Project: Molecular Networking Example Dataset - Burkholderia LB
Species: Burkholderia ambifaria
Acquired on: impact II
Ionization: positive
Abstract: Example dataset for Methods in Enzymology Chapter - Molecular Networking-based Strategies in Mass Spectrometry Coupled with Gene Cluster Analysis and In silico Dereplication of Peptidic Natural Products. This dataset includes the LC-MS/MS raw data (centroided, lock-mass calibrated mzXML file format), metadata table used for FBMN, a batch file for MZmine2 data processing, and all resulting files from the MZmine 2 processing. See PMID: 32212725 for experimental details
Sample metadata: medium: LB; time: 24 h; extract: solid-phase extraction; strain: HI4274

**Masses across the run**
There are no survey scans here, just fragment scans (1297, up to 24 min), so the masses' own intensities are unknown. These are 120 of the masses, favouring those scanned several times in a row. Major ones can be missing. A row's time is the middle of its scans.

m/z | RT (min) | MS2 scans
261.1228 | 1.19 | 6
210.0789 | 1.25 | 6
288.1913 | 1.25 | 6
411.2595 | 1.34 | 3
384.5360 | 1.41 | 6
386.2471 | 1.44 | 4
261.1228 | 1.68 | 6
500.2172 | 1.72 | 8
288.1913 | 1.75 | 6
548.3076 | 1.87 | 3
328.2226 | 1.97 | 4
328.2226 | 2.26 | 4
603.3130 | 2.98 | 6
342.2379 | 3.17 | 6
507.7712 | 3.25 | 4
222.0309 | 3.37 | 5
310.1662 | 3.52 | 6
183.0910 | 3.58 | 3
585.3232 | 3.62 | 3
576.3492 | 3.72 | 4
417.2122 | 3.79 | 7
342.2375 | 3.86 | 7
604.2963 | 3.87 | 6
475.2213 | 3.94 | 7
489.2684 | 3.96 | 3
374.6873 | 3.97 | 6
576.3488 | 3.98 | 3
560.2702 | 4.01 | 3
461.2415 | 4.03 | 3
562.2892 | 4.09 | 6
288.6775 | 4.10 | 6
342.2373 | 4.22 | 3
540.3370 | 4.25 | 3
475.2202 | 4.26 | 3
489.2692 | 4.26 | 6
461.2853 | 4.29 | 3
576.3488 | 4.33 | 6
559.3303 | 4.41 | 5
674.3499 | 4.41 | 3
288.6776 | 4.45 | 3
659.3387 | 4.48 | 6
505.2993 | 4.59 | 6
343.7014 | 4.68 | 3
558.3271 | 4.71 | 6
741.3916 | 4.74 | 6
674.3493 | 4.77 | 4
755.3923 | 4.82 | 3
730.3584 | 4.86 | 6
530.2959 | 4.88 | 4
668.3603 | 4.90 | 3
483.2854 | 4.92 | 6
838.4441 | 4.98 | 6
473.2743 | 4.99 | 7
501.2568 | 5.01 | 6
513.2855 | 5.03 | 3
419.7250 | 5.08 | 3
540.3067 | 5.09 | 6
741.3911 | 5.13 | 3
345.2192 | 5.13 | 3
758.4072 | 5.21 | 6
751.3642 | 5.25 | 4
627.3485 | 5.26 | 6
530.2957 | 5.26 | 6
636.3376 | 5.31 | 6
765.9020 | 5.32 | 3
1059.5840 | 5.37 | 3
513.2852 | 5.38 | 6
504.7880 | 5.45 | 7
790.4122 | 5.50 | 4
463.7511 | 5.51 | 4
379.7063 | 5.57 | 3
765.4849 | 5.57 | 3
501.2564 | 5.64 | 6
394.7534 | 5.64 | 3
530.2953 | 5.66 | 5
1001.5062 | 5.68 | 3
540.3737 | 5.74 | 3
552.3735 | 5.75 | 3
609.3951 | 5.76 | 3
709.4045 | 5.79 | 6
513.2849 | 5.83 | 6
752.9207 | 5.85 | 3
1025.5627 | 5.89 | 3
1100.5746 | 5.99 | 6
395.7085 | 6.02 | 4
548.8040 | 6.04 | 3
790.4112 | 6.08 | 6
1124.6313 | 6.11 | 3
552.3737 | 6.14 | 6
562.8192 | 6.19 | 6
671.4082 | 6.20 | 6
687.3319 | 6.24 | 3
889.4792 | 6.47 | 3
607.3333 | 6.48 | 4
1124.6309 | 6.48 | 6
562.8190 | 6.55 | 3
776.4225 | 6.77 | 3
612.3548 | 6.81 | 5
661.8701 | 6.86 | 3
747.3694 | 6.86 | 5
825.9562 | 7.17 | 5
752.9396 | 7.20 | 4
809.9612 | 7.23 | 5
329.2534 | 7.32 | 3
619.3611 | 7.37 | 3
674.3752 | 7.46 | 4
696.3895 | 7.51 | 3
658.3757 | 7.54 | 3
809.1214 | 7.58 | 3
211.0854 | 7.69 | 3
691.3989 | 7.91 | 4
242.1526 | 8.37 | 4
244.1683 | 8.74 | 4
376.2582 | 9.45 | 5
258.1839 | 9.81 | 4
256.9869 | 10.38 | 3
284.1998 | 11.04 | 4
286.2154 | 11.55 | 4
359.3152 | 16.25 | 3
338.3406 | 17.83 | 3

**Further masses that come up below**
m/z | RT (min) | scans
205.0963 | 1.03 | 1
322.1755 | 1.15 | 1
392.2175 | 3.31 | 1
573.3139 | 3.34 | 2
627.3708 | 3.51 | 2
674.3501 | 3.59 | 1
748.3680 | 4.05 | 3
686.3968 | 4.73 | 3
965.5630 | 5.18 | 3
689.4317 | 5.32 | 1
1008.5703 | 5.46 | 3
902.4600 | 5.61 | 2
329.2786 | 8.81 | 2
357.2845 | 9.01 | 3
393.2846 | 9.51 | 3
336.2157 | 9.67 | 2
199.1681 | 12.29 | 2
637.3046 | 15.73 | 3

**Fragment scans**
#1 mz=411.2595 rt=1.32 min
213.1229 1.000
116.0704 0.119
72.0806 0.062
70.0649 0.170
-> [M+H]+ of C20H34N4O5; probably CC(C)C(N)C(=O)NC(C(=O)N1CCCC1C(=O)N1CCCC1C(=O)O)C(C)C or a near isomer.
Assigned peaks: m/z 70.0649 C4H8N+ | m/z 72.0806 C4H10N+ | m/z 116.0704 C5H10NO2+ | m/z 213.1229 C10H17N2O3+

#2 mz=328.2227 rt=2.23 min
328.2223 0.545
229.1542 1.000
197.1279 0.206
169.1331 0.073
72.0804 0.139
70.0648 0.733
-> [M+H]+ of C16H29N3O4; a weak lead is Diprotin B, CC(C)CC(NC(=O)C1CCCN1C(=O)C(N)C(C)C)C(=O)O or something close to it.
Chance of each structure for C16H29N3O4 [M+H]+: Diprotin B, CC(C)CC(NC(=O)C1CCCN1C(=O)C(N)C(C)C)C(=O)O 0.30 | CCC(C)C(NC(=O)C1CCCN1C(=O)C(N)C(C)C)C(=O)O 0.11 | something else 0.59
Assigned peaks: m/z 70.0648 C4H8N+ | m/z 72.0804 C4H10N+ | m/z 169.1331 C9H17N2O+ | m/z 197.1279 C10H17N2O2+ | m/z 229.1542 C11H21N2O3+ loss of C5H9NO | m/z 328.2223 C16H30N3O4+ precursor

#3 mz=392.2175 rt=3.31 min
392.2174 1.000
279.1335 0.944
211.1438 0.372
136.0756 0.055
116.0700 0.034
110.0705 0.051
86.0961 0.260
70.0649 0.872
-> [M+H]+ of C20H29N3O5; a weak lead is Ile-Pro-Tyr, CCC(C)C(N)C(=O)N1CCCC1C(=O)NC(Cc1ccc(O)cc1)C(=O)O or something close to it.
Chance of each structure for C20H29N3O5 [M+H]+: Ile-Pro-Tyr, CCC(C)C(N)C(=O)N1CCCC1C(=O)NC(Cc1ccc(O)cc1)C(=O)O 0.29 | Leu-Pro-Tyr, CC(C)CC(N)C(=O)N1CCCC1C(=O)NC(Cc1ccc(O)cc1)C(=O)O 0.15 | something else 0.56
Assigned peaks: m/z 70.0649 C4H8N+ | m/z 86.0961 C5H12N+ | m/z 110.0705 C5H8N3+ | m/z 136.0756 C8H10NO+ | m/z 211.1438 C11H19N2O2+ | m/z 279.1335 C14H19N2O4+ | m/z 392.2174 C20H30N3O5+ precursor

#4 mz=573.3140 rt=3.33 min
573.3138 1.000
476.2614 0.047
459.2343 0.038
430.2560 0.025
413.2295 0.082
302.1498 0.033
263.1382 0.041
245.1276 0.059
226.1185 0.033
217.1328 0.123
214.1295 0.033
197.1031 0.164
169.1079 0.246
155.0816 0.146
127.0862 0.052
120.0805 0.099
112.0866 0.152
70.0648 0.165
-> [M+H]+ of C27H40N8O6; a weak lead is NC(N)=NCCCC(N)C(=O)NCC(=O)N1CCCC1C(=O)NC(Cc1ccccc1)C(=O)N1CCCC1C(=O)O or something close to it.
Chance of each structure for C27H40N8O6 [M+H]+: NC(N)=NCCCC(N)C(=O)NCC(=O)N1CCCC1C(=O)NC(Cc1ccccc1)C(=O)N1CCCC1C(=O)O 0.14 | something else 0.86
Assigned peaks: m/z 70.0648 C4H8N+ | m/z 112.0866 C5H10N3+ | m/z 120.0805 C8H10N+ | m/z 127.0862 C6H11N2O+ | m/z 155.0816 C7H11N2O2+ | m/z 169.1079 C7H13N4O+ | m/z 197.1031 C8H13N4O2+ | m/z 214.1295 C8H16N5O2+ | m/z 217.1328 C13H17N2O+ | m/z 226.1185 C10H16N3O3+ | m/z 245.1276 C14H17N2O2+ | m/z 263.1382 C14H19N2O3+ | m/z 302.1498 C16H20N3O3+ | m/z 459.2343 C22H31N6O5+ | m/z 573.3138 C27H41N8O6+ precursor

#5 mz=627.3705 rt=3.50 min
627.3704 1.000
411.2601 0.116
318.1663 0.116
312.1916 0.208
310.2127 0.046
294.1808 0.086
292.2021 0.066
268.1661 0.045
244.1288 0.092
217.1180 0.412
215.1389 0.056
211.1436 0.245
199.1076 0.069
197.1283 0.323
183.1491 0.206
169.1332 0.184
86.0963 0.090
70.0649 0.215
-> [M+H]+ of C29H50N6O9; a weak lead is CCC(C)C(NC(=O)C1CCCN1C(=O)C(N)C(C)C)C(=O)NC(C(=O)N1CCCC1C(=O)NC(C(=O)O)C(C)O)C(C)O or something close to it.
Chance of each structure for C29H50N6O9 [M+H]+: CCC(C)C(NC(=O)C1CCCN1C(=O)C(N)C(C)C)C(=O)NC(C(=O)N1CCCC1C(=O)NC(C(=O)O)C(C)O)C(C)O 0.12 | CC(C)CC(NC(=O)C1CCCN1C(=O)C(N)C(C)C)C(=O)NC(C(=O)N1CCCC1C(=O)NC(C(=O)O)C(C)O)C(C)O (in silico) 0.03 | something else 0.85
Assigned peaks: m/z 70.0649 C4H8N+ | m/z 86.0963 C5H12N+ | m/z 169.1332 C9H17N2O+ | m/z 183.1491 C10H19N2O+ | m/z 197.1283 C10H17N2O2+ | m/z 199.1076 C9H15N2O3+ | m/z 211.1436 C11H19N2O2+ | m/z 215.1389 C10H19N2O3+ | m/z 244.1288 C10H18N3O4+ | m/z 268.1661 C15H24O4+• | m/z 294.1808 C15H24N3O3+ | m/z 312.1916 C15H26N3O4+ | m/z 627.3704 C29H51N6O9+ precursor

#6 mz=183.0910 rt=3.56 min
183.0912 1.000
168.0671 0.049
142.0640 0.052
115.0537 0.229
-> Harman, Cc1nccc2c1[nH]c1ccccc12; C12H10N2, [M+H]+. No standard was run.
Chance of each structure for C12H10N2 [M+H]+: Harman, Cc1nccc2c1[nH]c1ccccc12 0.92 | something else 0.08
Assigned peaks: m/z 115.0537 C9H7+ loss of C3H4N2 | m/z 142.0640 C10H8N+ loss of C2H3N | m/z 168.0671 C11H8N2+• | m/z 183.0912 C12H11N2+ precursor

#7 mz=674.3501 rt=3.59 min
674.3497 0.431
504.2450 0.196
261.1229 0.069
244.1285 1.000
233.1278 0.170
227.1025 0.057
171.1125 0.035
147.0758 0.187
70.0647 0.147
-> [M+H]+ of C32H47N7O9; a weak lead is CC(N)C(=O)NC(C(=O)N1CCCC1C(=O)NC(Cc1ccc(O)cc1)C(=O)N1CCCC1C(=O)NC(CCC(N)=O)C(=O)O)C(C)C or something close to it.
Assigned peaks: m/z 70.0647 C4H8N+ | m/z 147.0758 C5H11N2O3+ | m/z 233.1278 C13H17N2O2+ | m/z 244.1285 C10H18N3O4+ | m/z 261.1229 C14H17N2O3+ | m/z 674.3497 C32H48N7O9+ precursor

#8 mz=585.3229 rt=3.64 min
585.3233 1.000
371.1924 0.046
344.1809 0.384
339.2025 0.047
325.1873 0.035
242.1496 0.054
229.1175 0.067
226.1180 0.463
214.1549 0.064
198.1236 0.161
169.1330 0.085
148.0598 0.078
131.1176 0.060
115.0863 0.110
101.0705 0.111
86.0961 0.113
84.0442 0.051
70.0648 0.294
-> [M+H]+ of C26H44N6O9; a weak lead is CC(C)CC(NC(=O)C(CCC(N)=O)NC(=O)C1CCCN1C(=O)C(N)C(C)C)C(=O)NC(CCC(=O)O)C(=O)O or something close to it. Likely class: Polypeptides.
Chance of each structure for C26H44N6O9 [M+H]+: CC(C)CC(NC(=O)C(CCC(N)=O)NC(=O)C1CCCN1C(=O)C(N)C(C)C)C(=O)NC(CCC(=O)O)C(=O)O 0.13 | something else 0.87
Assigned peaks: m/z 70.0648 C4H8N+ | m/z 84.0442 C4H6NO+ | m/z 86.0961 C5H12N+ | m/z 101.0705 C4H9N2O+ | m/z 115.0863 C5H11N2O+ | m/z 131.1176 C6H15N2O+ | m/z 148.0598 C5H10NO4+ | m/z 169.1330 C9H17N2O+ | m/z 198.1236 C9H16N3O2+ | m/z 214.1549 C10H20N3O2+ | m/z 226.1180 C10H16N3O3+ | m/z 229.1175 C10H17N2O4+ | m/z 242.1496 C11H20N3O3+ | m/z 339.2025 C16H27N4O4+ | m/z 344.1809 C15H26N3O6+ | m/z 371.1924 C16H27N4O6+ | m/z 585.3233 C26H45N6O9+ precursor

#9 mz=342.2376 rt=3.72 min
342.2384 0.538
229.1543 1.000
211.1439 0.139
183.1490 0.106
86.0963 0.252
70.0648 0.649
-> Putatively diprotin A (C17H31N3O4, [M+H]+): C(=O)(C(N)C(C)CC)N1CCCC1C(=O)NC(C(=O)O)C(C)CC No standard was run, so an isomer is possible.
Assigned peaks: m/z 70.0648 C4H8N+ | m/z 86.0963 C5H12N+ | m/z 183.1490 C10H19N2O+ | m/z 211.1439 C11H19N2O2+ | m/z 229.1543 C11H21N2O3+ | m/z 342.2384 C17H32N3O4+ precursor

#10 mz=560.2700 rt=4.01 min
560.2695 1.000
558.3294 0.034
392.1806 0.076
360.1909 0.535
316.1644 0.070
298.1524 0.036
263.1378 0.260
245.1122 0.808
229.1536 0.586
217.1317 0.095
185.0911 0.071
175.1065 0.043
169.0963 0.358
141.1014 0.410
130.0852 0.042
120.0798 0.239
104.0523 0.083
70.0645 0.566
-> [M+H]+ of C27H37N5O8; probably CC(N)C(=O)N1CCCC1C(=O)NC(Cc1ccccc1)C(=O)N1CCCC1C(=O)NC(CCC(=O)O)C(=O)O or a near isomer.
Assigned peaks: m/z 70.0645 C4H8N+ | m/z 120.0798 C8H10N+ | m/z 130.0852 C6H12NO2+ | m/z 141.1014 C7H13N2O+ | m/z 169.0963 C8H13N2O2+ | m/z 175.1065 C7H15N2O3+ | m/z 185.0911 C8H13N2O3+ | m/z 217.1317 C11H15N5+• | m/z 229.1536 C11H21N2O3+ | m/z 245.1122 C10H17N2O5+ | m/z 263.1378 C14H19N2O3+ | m/z 316.1644 C17H22N3O3+ | m/z 360.1909 C19H26N3O4+ | m/z 392.1806 C19H26N3O6+ | m/z 560.2695 C27H38N5O8+ precursor

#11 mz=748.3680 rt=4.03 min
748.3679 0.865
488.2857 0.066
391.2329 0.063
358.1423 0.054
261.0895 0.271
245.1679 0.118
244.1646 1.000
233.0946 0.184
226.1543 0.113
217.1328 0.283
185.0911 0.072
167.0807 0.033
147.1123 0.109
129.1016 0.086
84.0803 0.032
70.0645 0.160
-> [M+H]+ of C35H53N7O9S; probably CSCCC(NC(=O)C(N)CCC(=O)O)C(=O)N1CCCC1C(=O)NC(Cc1ccccc1)C(=O)N1CCCC1C(=O)NC(CCCCN)C(=O)O or a near isomer. Likely class: Polypeptides.
Assigned peaks: m/z 70.0645 C4H8N+ | m/z 129.1016 C6H13N2O+ | m/z 147.1123 C6H15N2O2+ | m/z 185.0911 C8H13N2O3+ | m/z 217.1328 C13H17N2O+ | m/z 226.1543 C11H20N3O2+ | m/z 244.1646 C11H22N3O3+

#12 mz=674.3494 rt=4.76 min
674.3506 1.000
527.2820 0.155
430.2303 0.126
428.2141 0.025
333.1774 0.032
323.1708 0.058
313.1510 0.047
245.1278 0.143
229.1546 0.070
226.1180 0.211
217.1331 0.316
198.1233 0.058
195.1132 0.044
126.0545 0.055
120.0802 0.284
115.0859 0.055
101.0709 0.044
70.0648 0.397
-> [M+H]+ of C32H47N7O9; probably CC(C)C(NC(=O)C(CO)NC(=O)C(CCC(N)=O)NC(=O)C1CCCN1C(=O)C1CCCN1C(=O)C(N)Cc1ccccc1)C(=O)O or a near isomer.
Assigned peaks: m/z 70.0648 C4H8N+ | m/z 101.0709 C4H9N2O+ | m/z 115.0859 C5H11N2O+ | m/z 120.0802 C8H10N+ | m/z 126.0545 C6H8NO2+ | m/z 198.1233 C9H16N3O2+ | m/z 217.1331 C13H17N2O+ | m/z 226.1180 C10H16N3O3+ | m/z 229.1546 C11H21N2O3+ | m/z 245.1278 C14H17N2O2+ | m/z 323.1708 C15H23N4O4+ | m/z 527.2820 C23H39N6O8+ | m/z 674.3506 C32H48N7O9+ precursor

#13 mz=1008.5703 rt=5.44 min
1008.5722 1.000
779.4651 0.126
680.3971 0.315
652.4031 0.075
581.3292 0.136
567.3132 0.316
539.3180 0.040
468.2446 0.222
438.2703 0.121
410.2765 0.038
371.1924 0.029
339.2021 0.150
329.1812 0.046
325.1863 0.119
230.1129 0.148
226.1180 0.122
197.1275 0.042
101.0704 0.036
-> [M+H]+ of C46H77N11O14; a weak lead is CCC(C)C(NC(=O)C(CCC(=O)O)NC(=O)C(CC(C)C)NC(=O)C(CCC(N)=O)NC(=O)C1CCCN1C(=O)C(N)C(C)C)C(=O)NC(C(=O)N1CCCC1C(=O)NC(CC(N)=O)C(=O)O)C(C)C or something close to it.
Chance of each structure for C46H77N11O14 [M+H]+: CCC(C)C(NC(=O)C(CCC(=O)O)NC(=O)C(CC(C)C)NC(=O)C(CCC(N)=O)NC(=O)C1CCCN1C(=O)C(N)C(C)C)C(=O)NC(C(=O)N1CCCC1C(=O)NC(CC(N)=O)C(=O)O)C(C)C 0.26 | something else 0.74
Assigned peaks: m/z 101.0704 C4H9N2O+ | m/z 197.1275 C10H17N2O2+ | m/z 226.1180 C10H16N3O3+ | m/z 230.1129 C9H16N3O4+ | m/z 1008.5722 C46H78N11O14+ precursor

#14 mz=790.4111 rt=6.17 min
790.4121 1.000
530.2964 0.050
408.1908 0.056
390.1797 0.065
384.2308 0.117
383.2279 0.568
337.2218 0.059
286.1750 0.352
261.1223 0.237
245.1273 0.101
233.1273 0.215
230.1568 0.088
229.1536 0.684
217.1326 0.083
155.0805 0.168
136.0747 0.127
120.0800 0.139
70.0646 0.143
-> [M+H]+ of C41H55N7O9; probably CCC(C)C(NC(=O)C1CCCN1C(=O)CNC(=O)C1CCCN1C(=O)C(Cc1ccccc1)NC(=O)C1CCCN1C(=O)C(N)Cc1ccc(O)cc1)C(=O)O or a near isomer.
Assigned peaks: m/z 70.0646 C4H8N+ | m/z 120.0800 C8H10N+ | m/z 136.0747 C8H10NO+ | m/z 155.0805 C7H11N2O2+ | m/z 217.1326 C13H17N2O+ | m/z 229.1536 C11H21N2O3+ | m/z 233.1273 C13H17N2O2+ | m/z 245.1273 C14H17N2O2+ | m/z 261.1223 C14H17N2O3+ | m/z 286.1750 C13H24N3O4+ | m/z 390.1797 C23H24N3O3+ | m/z 530.2964 C27H40N5O6+ | m/z 790.4121 C41H56N7O9+ precursor

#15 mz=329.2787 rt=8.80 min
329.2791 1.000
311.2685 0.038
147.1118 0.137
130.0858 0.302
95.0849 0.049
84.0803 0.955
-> [M+H]+ of C18H36N2O3; a weak lead is Lauroyl Lysine, CCCCCCCCCCCC(=O)NCCCCC(N)C(=O)O or something close to it.
Assigned peaks: m/z 84.0803 C5H10N+ | m/z 95.0849 C7H11+ | m/z 130.0858 C6H12NO2+ | m/z 147.1118 C6H15N2O2+ | m/z 329.2791 C18H37N2O3+ precursor

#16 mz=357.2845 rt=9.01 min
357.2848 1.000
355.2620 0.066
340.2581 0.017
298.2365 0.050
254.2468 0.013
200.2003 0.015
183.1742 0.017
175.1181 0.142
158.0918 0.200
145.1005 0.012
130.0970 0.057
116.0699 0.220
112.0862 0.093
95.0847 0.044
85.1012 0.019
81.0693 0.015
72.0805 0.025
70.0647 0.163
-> Tentative: Arg-C12:0 (C18H36N4O3, [M+H]+), CCCCCCCCCCCC(=O)NC(CCCN=C(N)N)C(=O)O, or a close isomer. Chain, branch and double-bond positions are not determined.
Assigned peaks: m/z 70.0647 C4H8N+ | m/z 72.0805 C4H10N+ | m/z 81.0693 C6H9+ | m/z 85.1012 C6H13+ | m/z 95.0847 C7H11+ | m/z 112.0862 C5H10N3+ | m/z 116.0699 C5H10NO2+ | m/z 130.0970 C5H12N3O+ | m/z 158.0918 C6H12N3O2+ | m/z 175.1181 C6H15N4O2+ | m/z 183.1742 C12H23O+ | m/z 200.2003 C12H26NO+ | m/z 254.2468 C16H32NO+ | m/z 298.2365 C17H32NO3+ loss of CH5N3 | m/z 340.2581 C18H34N3O3+ loss of NH3 | m/z 357.2848 C18H37N4O3+ precursor

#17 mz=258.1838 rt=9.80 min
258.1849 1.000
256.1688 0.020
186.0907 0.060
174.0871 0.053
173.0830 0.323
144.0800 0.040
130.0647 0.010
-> Level 2: HMHQ | C17H23NO | [M+H]+ | CCCCCCCc1[nH]c2ccccc2c(=O)c1C.
Assigned peaks: m/z 130.0647 C9H8N+ | m/z 144.0800 C10H10N+ | m/z 173.0830 C11H11NO+• | m/z 186.0907 C12H12NO+ (piece *CCc1[nH]c2ccccc2c(=O)c1C) | m/z 258.1849 C17H24NO+ precursor

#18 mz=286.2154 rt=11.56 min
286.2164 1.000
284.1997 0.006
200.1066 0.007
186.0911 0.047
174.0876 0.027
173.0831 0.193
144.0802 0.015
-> [M+H]+ of C19H27NO, probably HMNQ, CCCCCCCCCc1[nH]c2ccccc2c(=O)c1C.
Chance of each structure for C19H27NO [M+H]+: HMNQ, CCCCCCCCCc1[nH]c2ccccc2c(=O)c1C 0.81 | something else 0.19
Assigned peaks: m/z 144.0802 C10H10N+ | m/z 173.0831 C11H11NO+• | m/z 186.0911 C12H12NO+ (piece *CCc1[nH]c2ccccc2c(=O)c1C) | m/z 286.2164 C19H28NO+ precursor

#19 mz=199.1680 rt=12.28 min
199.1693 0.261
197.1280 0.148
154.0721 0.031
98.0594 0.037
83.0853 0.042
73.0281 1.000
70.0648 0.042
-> Likely the lipid FA 12:1 (C12H22O2, [M+H]+).
Assigned peaks: m/z 73.0281 C3H5O2+ | m/z 83.0853 C6H11+ | m/z 199.1693 C12H23O2+ precursor

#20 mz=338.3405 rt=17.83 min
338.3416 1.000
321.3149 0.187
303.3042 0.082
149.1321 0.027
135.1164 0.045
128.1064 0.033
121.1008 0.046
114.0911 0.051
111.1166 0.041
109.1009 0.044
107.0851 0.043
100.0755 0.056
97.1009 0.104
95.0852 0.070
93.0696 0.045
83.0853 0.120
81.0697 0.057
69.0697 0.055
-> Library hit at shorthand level: FA 22:1 amide | C22H43NO | [M+H]+. Double-bond position and branching are not determined.
Assigned peaks: m/z 69.0697 C5H9+ | m/z 81.0697 C6H9+ | m/z 83.0853 C6H11+ | m/z 93.0696 C7H9+ | m/z 95.0852 C7H11+ | m/z 97.1009 C7H13+ | m/z 100.0755 C5H10NO+ | m/z 107.0851 C8H11+ | m/z 109.1009 C8H13+ | m/z 111.1166 C8H15+ | m/z 114.0911 C6H12NO+ | m/z 121.1008 C9H13+ | m/z 128.1064 C7H14NO+ | m/z 135.1164 C10H15+ | m/z 149.1321 C11H17+ | m/z 303.3042 C22H39+ loss of H2O + NH3 | m/z 321.3149 C22H41O+ loss of NH3 | m/z 338.3416 C22H44NO+ precursor

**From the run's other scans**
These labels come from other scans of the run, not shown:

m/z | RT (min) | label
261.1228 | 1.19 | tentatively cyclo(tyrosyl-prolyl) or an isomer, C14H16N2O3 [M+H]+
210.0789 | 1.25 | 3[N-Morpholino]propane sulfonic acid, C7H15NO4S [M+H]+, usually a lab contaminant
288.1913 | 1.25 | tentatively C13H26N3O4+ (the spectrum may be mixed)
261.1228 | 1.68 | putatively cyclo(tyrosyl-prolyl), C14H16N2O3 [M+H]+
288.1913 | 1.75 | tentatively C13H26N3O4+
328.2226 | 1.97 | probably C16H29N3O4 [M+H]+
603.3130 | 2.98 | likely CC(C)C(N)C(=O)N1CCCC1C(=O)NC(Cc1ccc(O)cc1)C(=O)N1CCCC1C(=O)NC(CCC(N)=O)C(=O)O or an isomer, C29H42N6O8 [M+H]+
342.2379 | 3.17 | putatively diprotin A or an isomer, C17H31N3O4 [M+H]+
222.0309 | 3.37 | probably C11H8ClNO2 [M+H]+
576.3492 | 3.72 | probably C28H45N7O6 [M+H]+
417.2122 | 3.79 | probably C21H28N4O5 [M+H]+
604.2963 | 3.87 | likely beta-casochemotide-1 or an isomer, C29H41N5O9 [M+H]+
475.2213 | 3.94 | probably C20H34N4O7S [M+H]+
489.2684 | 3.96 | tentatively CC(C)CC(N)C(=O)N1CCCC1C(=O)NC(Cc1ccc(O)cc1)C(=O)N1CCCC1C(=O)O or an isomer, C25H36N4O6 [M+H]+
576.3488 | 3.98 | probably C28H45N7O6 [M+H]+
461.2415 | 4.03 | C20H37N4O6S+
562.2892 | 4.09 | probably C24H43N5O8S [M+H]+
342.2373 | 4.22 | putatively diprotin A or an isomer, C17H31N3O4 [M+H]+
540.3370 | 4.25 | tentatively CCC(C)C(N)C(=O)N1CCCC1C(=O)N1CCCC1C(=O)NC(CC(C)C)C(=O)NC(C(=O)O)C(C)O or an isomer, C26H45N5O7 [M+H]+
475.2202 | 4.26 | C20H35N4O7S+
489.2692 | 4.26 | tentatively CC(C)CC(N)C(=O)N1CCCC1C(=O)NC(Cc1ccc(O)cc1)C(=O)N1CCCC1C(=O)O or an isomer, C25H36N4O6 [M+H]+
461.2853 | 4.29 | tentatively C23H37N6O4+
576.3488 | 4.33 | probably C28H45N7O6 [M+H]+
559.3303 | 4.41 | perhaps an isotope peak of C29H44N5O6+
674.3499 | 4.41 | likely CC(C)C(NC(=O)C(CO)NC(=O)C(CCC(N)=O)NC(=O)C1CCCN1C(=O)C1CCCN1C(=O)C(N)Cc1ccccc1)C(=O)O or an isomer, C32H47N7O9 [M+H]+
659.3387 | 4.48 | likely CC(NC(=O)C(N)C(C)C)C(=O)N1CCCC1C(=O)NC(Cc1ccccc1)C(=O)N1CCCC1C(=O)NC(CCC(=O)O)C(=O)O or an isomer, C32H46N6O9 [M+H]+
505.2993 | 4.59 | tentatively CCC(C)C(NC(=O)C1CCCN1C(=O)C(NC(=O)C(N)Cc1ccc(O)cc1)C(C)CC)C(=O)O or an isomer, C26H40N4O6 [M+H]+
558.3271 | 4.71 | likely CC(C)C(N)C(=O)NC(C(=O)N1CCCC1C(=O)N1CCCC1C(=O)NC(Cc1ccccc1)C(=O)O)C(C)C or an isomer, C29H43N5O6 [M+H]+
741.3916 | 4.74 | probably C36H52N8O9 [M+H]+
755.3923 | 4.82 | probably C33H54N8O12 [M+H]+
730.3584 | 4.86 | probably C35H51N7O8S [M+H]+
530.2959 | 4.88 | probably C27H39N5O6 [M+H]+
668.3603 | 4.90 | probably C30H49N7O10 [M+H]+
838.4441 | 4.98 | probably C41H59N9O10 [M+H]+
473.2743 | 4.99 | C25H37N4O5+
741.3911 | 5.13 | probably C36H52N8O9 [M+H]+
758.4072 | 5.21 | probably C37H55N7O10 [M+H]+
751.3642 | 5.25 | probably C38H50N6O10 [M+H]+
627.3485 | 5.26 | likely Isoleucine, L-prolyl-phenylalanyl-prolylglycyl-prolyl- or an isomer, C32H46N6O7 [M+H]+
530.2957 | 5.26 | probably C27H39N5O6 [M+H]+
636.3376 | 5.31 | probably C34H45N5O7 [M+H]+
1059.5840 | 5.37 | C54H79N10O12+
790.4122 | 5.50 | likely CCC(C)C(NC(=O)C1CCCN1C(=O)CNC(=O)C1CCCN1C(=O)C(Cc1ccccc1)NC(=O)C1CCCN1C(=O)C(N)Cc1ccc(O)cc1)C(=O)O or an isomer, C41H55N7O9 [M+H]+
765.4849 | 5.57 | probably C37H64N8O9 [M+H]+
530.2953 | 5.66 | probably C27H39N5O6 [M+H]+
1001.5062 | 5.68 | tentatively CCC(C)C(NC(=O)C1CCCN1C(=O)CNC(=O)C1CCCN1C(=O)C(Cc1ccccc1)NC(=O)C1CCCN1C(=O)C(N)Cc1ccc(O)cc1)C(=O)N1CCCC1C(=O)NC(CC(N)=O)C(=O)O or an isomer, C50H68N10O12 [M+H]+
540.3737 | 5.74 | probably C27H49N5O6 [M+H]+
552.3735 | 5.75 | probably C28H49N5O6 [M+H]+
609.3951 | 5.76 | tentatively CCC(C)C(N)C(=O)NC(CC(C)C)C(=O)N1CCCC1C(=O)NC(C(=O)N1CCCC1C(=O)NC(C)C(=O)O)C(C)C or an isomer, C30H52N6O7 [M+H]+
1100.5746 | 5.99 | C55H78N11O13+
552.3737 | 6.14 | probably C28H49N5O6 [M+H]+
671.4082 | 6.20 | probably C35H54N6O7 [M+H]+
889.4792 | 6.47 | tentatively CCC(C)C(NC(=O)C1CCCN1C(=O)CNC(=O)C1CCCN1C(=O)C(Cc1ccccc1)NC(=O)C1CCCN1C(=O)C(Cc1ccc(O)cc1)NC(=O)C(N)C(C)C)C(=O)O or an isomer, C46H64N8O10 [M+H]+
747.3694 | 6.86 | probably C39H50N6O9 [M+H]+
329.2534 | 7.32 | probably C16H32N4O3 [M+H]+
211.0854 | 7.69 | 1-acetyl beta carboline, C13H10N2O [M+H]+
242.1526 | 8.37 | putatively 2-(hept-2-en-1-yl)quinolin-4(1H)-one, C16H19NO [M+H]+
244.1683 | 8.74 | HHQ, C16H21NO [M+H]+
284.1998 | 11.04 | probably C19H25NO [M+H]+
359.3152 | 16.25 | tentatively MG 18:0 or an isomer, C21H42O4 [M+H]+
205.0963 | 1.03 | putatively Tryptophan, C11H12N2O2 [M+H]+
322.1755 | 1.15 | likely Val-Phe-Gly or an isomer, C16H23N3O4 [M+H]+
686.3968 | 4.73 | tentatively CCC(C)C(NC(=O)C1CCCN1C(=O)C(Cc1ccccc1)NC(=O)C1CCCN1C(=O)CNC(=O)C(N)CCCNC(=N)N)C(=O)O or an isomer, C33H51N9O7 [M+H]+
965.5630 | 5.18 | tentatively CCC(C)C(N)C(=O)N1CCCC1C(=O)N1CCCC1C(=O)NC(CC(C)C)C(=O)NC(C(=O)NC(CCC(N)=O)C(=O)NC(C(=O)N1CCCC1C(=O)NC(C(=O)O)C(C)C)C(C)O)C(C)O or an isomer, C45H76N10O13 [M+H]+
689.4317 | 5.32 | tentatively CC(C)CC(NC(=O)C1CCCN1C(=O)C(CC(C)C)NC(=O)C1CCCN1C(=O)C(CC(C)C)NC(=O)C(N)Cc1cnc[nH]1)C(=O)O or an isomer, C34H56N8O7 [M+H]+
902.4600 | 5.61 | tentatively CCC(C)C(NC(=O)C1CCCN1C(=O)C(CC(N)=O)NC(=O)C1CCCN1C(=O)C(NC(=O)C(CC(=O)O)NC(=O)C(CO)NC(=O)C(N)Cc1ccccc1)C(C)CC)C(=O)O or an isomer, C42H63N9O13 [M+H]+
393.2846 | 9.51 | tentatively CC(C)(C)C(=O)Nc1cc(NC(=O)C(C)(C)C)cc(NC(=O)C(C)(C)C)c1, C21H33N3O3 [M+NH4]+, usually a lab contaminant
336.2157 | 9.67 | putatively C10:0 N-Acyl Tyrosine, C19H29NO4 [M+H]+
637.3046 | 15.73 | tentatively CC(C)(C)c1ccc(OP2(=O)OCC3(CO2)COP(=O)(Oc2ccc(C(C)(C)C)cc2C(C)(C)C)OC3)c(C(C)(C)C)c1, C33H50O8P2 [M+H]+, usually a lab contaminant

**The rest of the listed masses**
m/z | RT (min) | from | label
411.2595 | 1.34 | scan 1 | likely CC(C)C(N)C(=O)NC(C(=O)N1CCCC1C(=O)N1CCCC1C(=O)O)C(C)C or an isomer, C20H34N4O5 [M+H]+
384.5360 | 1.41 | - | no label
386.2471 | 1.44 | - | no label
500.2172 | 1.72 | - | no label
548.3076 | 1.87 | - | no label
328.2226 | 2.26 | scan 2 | tentatively Diprotin B or an isomer, C16H29N3O4 [M+H]+
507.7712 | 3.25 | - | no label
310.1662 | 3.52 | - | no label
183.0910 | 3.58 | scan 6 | Harman, C12H10N2 [M+H]+
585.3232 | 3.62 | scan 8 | tentatively CC(C)CC(NC(=O)C(CCC(N)=O)NC(=O)C1CCCN1C(=O)C(N)C(C)C)C(=O)NC(CCC(=O)O)C(=O)O or an isomer, C26H44N6O9 [M+H]+
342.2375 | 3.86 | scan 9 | putatively diprotin A or an isomer, C17H31N3O4 [M+H]+
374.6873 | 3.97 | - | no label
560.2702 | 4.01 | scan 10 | likely CC(N)C(=O)N1CCCC1C(=O)NC(Cc1ccccc1)C(=O)N1CCCC1C(=O)NC(CCC(=O)O)C(=O)O or an isomer, C27H37N5O8 [M+H]+
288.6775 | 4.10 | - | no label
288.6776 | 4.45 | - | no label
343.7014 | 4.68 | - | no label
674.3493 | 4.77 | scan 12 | likely CC(C)C(NC(=O)C(CO)NC(=O)C(CCC(N)=O)NC(=O)C1CCCN1C(=O)C1CCCN1C(=O)C(N)Cc1ccccc1)C(=O)O or an isomer, C32H47N7O9 [M+H]+
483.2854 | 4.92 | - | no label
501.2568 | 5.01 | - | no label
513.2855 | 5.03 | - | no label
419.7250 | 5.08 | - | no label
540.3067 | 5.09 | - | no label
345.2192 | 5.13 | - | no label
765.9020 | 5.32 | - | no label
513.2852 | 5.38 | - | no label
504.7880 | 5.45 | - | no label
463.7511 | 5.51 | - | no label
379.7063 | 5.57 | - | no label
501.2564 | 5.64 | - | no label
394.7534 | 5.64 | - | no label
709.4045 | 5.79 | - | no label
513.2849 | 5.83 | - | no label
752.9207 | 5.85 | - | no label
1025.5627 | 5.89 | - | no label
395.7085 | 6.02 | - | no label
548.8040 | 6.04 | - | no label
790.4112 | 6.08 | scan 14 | likely CCC(C)C(NC(=O)C1CCCN1C(=O)CNC(=O)C1CCCN1C(=O)C(Cc1ccccc1)NC(=O)C1CCCN1C(=O)C(N)Cc1ccc(O)cc1)C(=O)O or an isomer, C41H55N7O9 [M+H]+
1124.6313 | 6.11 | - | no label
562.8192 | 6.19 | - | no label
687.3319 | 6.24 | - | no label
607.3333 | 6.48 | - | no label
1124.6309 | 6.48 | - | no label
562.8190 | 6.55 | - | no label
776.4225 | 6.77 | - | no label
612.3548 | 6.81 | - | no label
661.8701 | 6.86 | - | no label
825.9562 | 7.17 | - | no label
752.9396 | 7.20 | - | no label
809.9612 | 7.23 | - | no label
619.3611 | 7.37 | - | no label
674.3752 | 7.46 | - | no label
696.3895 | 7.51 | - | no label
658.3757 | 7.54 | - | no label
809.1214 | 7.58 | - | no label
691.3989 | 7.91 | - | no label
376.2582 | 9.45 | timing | probably [M+H]+ of the molecule that gives 393.2846 (C21H33N3O3), usually a lab contaminant
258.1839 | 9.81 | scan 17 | putatively HMHQ, C17H23NO [M+H]+
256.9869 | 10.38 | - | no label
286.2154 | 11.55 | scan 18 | likely HMNQ, C19H27NO [M+H]+
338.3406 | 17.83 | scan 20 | putatively FA 22:1 amide, C22H43NO [M+H]+, usually a lab contaminant
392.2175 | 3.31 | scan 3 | tentatively Ile-Pro-Tyr or an isomer, C20H29N3O5 [M+H]+
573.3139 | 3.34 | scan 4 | tentatively NC(N)=NCCCC(N)C(=O)NCC(=O)N1CCCC1C(=O)NC(Cc1ccccc1)C(=O)N1CCCC1C(=O)O or an isomer, C27H40N8O6 [M+H]+
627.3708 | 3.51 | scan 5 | tentatively CCC(C)C(NC(=O)C1CCCN1C(=O)C(N)C(C)C)C(=O)NC(C(=O)N1CCCC1C(=O)NC(C(=O)O)C(C)O)C(C)O or an isomer, C29H50N6O9 [M+H]+
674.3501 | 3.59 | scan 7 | tentatively CC(N)C(=O)NC(C(=O)N1CCCC1C(=O)NC(Cc1ccc(O)cc1)C(=O)N1CCCC1C(=O)NC(CCC(N)=O)C(=O)O)C(C)C or an isomer, C32H47N7O9 [M+H]+
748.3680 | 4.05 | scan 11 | likely CSCCC(NC(=O)C(N)CCC(=O)O)C(=O)N1CCCC1C(=O)NC(Cc1ccccc1)C(=O)N1CCCC1C(=O)NC(CCCCN)C(=O)O or an isomer, C35H53N7O9S [M+H]+
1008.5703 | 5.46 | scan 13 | tentatively CCC(C)C(NC(=O)C(CCC(=O)O)NC(=O)C(CC(C)C)NC(=O)C(CCC(N)=O)NC(=O)C1CCCN1C(=O)C(N)C(C)C)C(=O)NC(C(=O)N1CCCC1C(=O)NC(CC(N)=O)C(=O)O)C(C)C or an isomer, C46H77N11O14 [M+H]+
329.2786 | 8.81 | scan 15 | tentatively Lauroyl Lysine or an isomer, C18H36N2O3 [M+H]+
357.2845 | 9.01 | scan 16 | tentatively Arg-C12:0 or an isomer, C18H36N4O3 [M+H]+
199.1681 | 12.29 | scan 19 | likely FA 12:1, C12H22O2 [M+H]+

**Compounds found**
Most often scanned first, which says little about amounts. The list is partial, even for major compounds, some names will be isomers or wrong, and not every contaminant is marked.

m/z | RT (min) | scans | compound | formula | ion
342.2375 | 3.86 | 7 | putatively diprotin A or an isomer | C17H31N3O4 | [M+H]+
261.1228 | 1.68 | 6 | putatively cyclo(tyrosyl-prolyl) | C14H16N2O3 | [M+H]+
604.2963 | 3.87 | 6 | likely beta-casochemotide-1 or an isomer | C29H41N5O9 | [M+H]+
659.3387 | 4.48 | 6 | likely CC(NC(=O)C(N)C(C)C)C(=O)N1CCCC1C(=O)NC(Cc1ccccc1)C(=O)N1CCCC1C(=O)NC(CCC(=O)O)C(=O)O or an isomer | C32H46N6O9 | [M+H]+
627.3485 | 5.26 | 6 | likely Isoleucine, L-prolyl-phenylalanyl-prolylglycyl-prolyl- or an isomer | C32H46N6O7 | [M+H]+
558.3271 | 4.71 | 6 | likely CC(C)C(N)C(=O)NC(C(=O)N1CCCC1C(=O)N1CCCC1C(=O)NC(Cc1ccccc1)C(=O)O)C(C)C or an isomer | C29H43N5O6 | [M+H]+
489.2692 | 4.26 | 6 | tentatively CC(C)CC(N)C(=O)N1CCCC1C(=O)NC(Cc1ccc(O)cc1)C(=O)N1CCCC1C(=O)O or an isomer | C25H36N4O6 | [M+H]+
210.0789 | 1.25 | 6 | 3[N-Morpholino]propane sulfonic acid, usually a lab contaminant | C7H15NO4S | [M+H]+
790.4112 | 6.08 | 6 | likely CCC(C)C(NC(=O)C1CCCN1C(=O)CNC(=O)C1CCCN1C(=O)C(Cc1ccccc1)NC(=O)C1CCCN1C(=O)C(N)Cc1ccc(O)cc1)C(=O)O or an isomer | C41H55N7O9 | [M+H]+
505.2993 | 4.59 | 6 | tentatively CCC(C)C(NC(=O)C1CCCN1C(=O)C(NC(=O)C(N)Cc1ccc(O)cc1)C(C)CC)C(=O)O or an isomer | C26H40N4O6 | [M+H]+
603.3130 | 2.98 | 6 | likely CC(C)C(N)C(=O)N1CCCC1C(=O)NC(Cc1ccc(O)cc1)C(=O)N1CCCC1C(=O)NC(CCC(N)=O)C(=O)O or an isomer | C29H42N6O8 | [M+H]+
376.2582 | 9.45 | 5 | tentatively CC(C)(C)C(=O)Nc1cc(NC(=O)C(C)(C)C)cc(NC(=O)C(C)(C)C)c1, usually a lab contaminant | C21H33N3O3 | probably [M+H]+
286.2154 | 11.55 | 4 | likely HMNQ | C19H27NO | [M+H]+
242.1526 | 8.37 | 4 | putatively 2-(hept-2-en-1-yl)quinolin-4(1H)-one | C16H19NO | [M+H]+
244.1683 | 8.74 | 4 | HHQ | C16H21NO | [M+H]+
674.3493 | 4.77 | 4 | likely CC(C)C(NC(=O)C(CO)NC(=O)C(CCC(N)=O)NC(=O)C1CCCN1C(=O)C1CCCN1C(=O)C(N)Cc1ccccc1)C(=O)O or an isomer | C32H47N7O9 | [M+H]+
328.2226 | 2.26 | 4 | tentatively Diprotin B or an isomer | C16H29N3O4 | [M+H]+
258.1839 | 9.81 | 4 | putatively HMHQ | C17H23NO | [M+H]+
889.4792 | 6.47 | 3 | tentatively CCC(C)C(NC(=O)C1CCCN1C(=O)CNC(=O)C1CCCN1C(=O)C(Cc1ccccc1)NC(=O)C1CCCN1C(=O)C(Cc1ccc(O)cc1)NC(=O)C(N)C(C)C)C(=O)O or an isomer | C46H64N8O10 | [M+H]+
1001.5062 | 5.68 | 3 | tentatively CCC(C)C(NC(=O)C1CCCN1C(=O)CNC(=O)C1CCCN1C(=O)C(Cc1ccccc1)NC(=O)C1CCCN1C(=O)C(N)Cc1ccc(O)cc1)C(=O)N1CCCC1C(=O)NC(CC(N)=O)C(=O)O or an isomer | C50H68N10O12 | [M+H]+
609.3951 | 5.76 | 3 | tentatively CCC(C)C(N)C(=O)NC(CC(C)C)C(=O)N1CCCC1C(=O)NC(C(=O)N1CCCC1C(=O)NC(C)C(=O)O)C(C)C or an isomer | C30H52N6O7 | [M+H]+
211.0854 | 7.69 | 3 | 1-acetyl beta carboline | C13H10N2O | [M+H]+
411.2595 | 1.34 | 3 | likely CC(C)C(N)C(=O)NC(C(=O)N1CCCC1C(=O)N1CCCC1C(=O)O)C(C)C or an isomer | C20H34N4O5 | [M+H]+
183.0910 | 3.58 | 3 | Harman | C12H10N2 | [M+H]+
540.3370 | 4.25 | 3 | tentatively CCC(C)C(N)C(=O)N1CCCC1C(=O)N1CCCC1C(=O)NC(CC(C)C)C(=O)NC(C(=O)O)C(C)O or an isomer | C26H45N5O7 | [M+H]+
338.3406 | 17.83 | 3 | putatively FA 22:1 amide, usually a lab contaminant | C22H43NO | [M+H]+
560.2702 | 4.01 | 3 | likely CC(N)C(=O)N1CCCC1C(=O)NC(Cc1ccccc1)C(=O)N1CCCC1C(=O)NC(CCC(=O)O)C(=O)O or an isomer | C27H37N5O8 | [M+H]+
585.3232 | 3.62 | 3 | tentatively CC(C)CC(NC(=O)C(CCC(N)=O)NC(=O)C1CCCN1C(=O)C(N)C(C)C)C(=O)NC(CCC(=O)O)C(=O)O or an isomer | C26H44N6O9 | [M+H]+
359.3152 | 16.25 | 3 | tentatively MG 18:0 or an isomer | C21H42O4 | [M+H]+
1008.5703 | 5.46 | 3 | tentatively CCC(C)C(NC(=O)C(CCC(=O)O)NC(=O)C(CC(C)C)NC(=O)C(CCC(N)=O)NC(=O)C1CCCN1C(=O)C(N)C(C)C)C(=O)NC(C(=O)N1CCCC1C(=O)NC(CC(N)=O)C(=O)O)C(C)C or an isomer | C46H77N11O14 | [M+H]+
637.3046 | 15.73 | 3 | tentatively CC(C)(C)c1ccc(OP2(=O)OCC3(CO2)COP(=O)(Oc2ccc(C(C)(C)C)cc2C(C)(C)C)OC3)c(C(C)(C)C)c1, usually a lab contaminant | C33H50O8P2 | [M+H]+
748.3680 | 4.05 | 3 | likely CSCCC(NC(=O)C(N)CCC(=O)O)C(=O)N1CCCC1C(=O)NC(Cc1ccccc1)C(=O)N1CCCC1C(=O)NC(CCCCN)C(=O)O or an isomer | C35H53N7O9S | [M+H]+
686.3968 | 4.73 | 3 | tentatively CCC(C)C(NC(=O)C1CCCN1C(=O)C(Cc1ccccc1)NC(=O)C1CCCN1C(=O)CNC(=O)C(N)CCCNC(=N)N)C(=O)O or an isomer | C33H51N9O7 | [M+H]+
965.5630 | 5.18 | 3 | tentatively CCC(C)C(N)C(=O)N1CCCC1C(=O)N1CCCC1C(=O)NC(CC(C)C)C(=O)NC(C(=O)NC(CCC(N)=O)C(=O)NC(C(=O)N1CCCC1C(=O)NC(C(=O)O)C(C)C)C(C)O)C(C)O or an isomer | C45H76N10O13 | [M+H]+
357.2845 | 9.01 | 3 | tentatively Arg-C12:0 or an isomer | C18H36N4O3 | [M+H]+
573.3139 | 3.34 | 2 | tentatively NC(N)=NCCCC(N)C(=O)NCC(=O)N1CCCC1C(=O)NC(Cc1ccccc1)C(=O)N1CCCC1C(=O)O or an isomer | C27H40N8O6 | [M+H]+
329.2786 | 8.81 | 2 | tentatively Lauroyl Lysine or an isomer | C18H36N2O3 | [M+H]+
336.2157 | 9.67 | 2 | putatively C10:0 N-Acyl Tyrosine | C19H29NO4 | [M+H]+
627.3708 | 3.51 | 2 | tentatively CCC(C)C(NC(=O)C1CCCN1C(=O)C(N)C(C)C)C(=O)NC(C(=O)N1CCCC1C(=O)NC(C(=O)O)C(C)O)C(C)O or an isomer | C29H50N6O9 | [M+H]+
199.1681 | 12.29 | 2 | likely FA 12:1 | C12H22O2 | [M+H]+
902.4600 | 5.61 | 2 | tentatively CCC(C)C(NC(=O)C1CCCN1C(=O)C(CC(N)=O)NC(=O)C1CCCN1C(=O)C(NC(=O)C(CC(=O)O)NC(=O)C(CO)NC(=O)C(N)Cc1ccccc1)C(C)CC)C(=O)O or an isomer | C42H63N9O13 | [M+H]+
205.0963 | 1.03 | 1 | putatively Tryptophan | C11H12N2O2 | [M+H]+
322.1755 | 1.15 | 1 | likely Val-Phe-Gly or an isomer | C16H23N3O4 | [M+H]+
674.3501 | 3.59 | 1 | tentatively CC(N)C(=O)NC(C(=O)N1CCCC1C(=O)NC(Cc1ccc(O)cc1)C(=O)N1CCCC1C(=O)NC(CCC(N)=O)C(=O)O)C(C)C or an isomer | C32H47N7O9 | [M+H]+
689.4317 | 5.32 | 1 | tentatively CC(C)CC(NC(=O)C1CCCN1C(=O)C(CC(C)C)NC(=O)C1CCCN1C(=O)C(CC(C)C)NC(=O)C(N)Cc1cnc[nH]1)C(=O)O or an isomer | C34H56N8O7 | [M+H]+
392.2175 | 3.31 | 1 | tentatively Ile-Pro-Tyr or an isomer | C20H29N3O5 | [M+H]+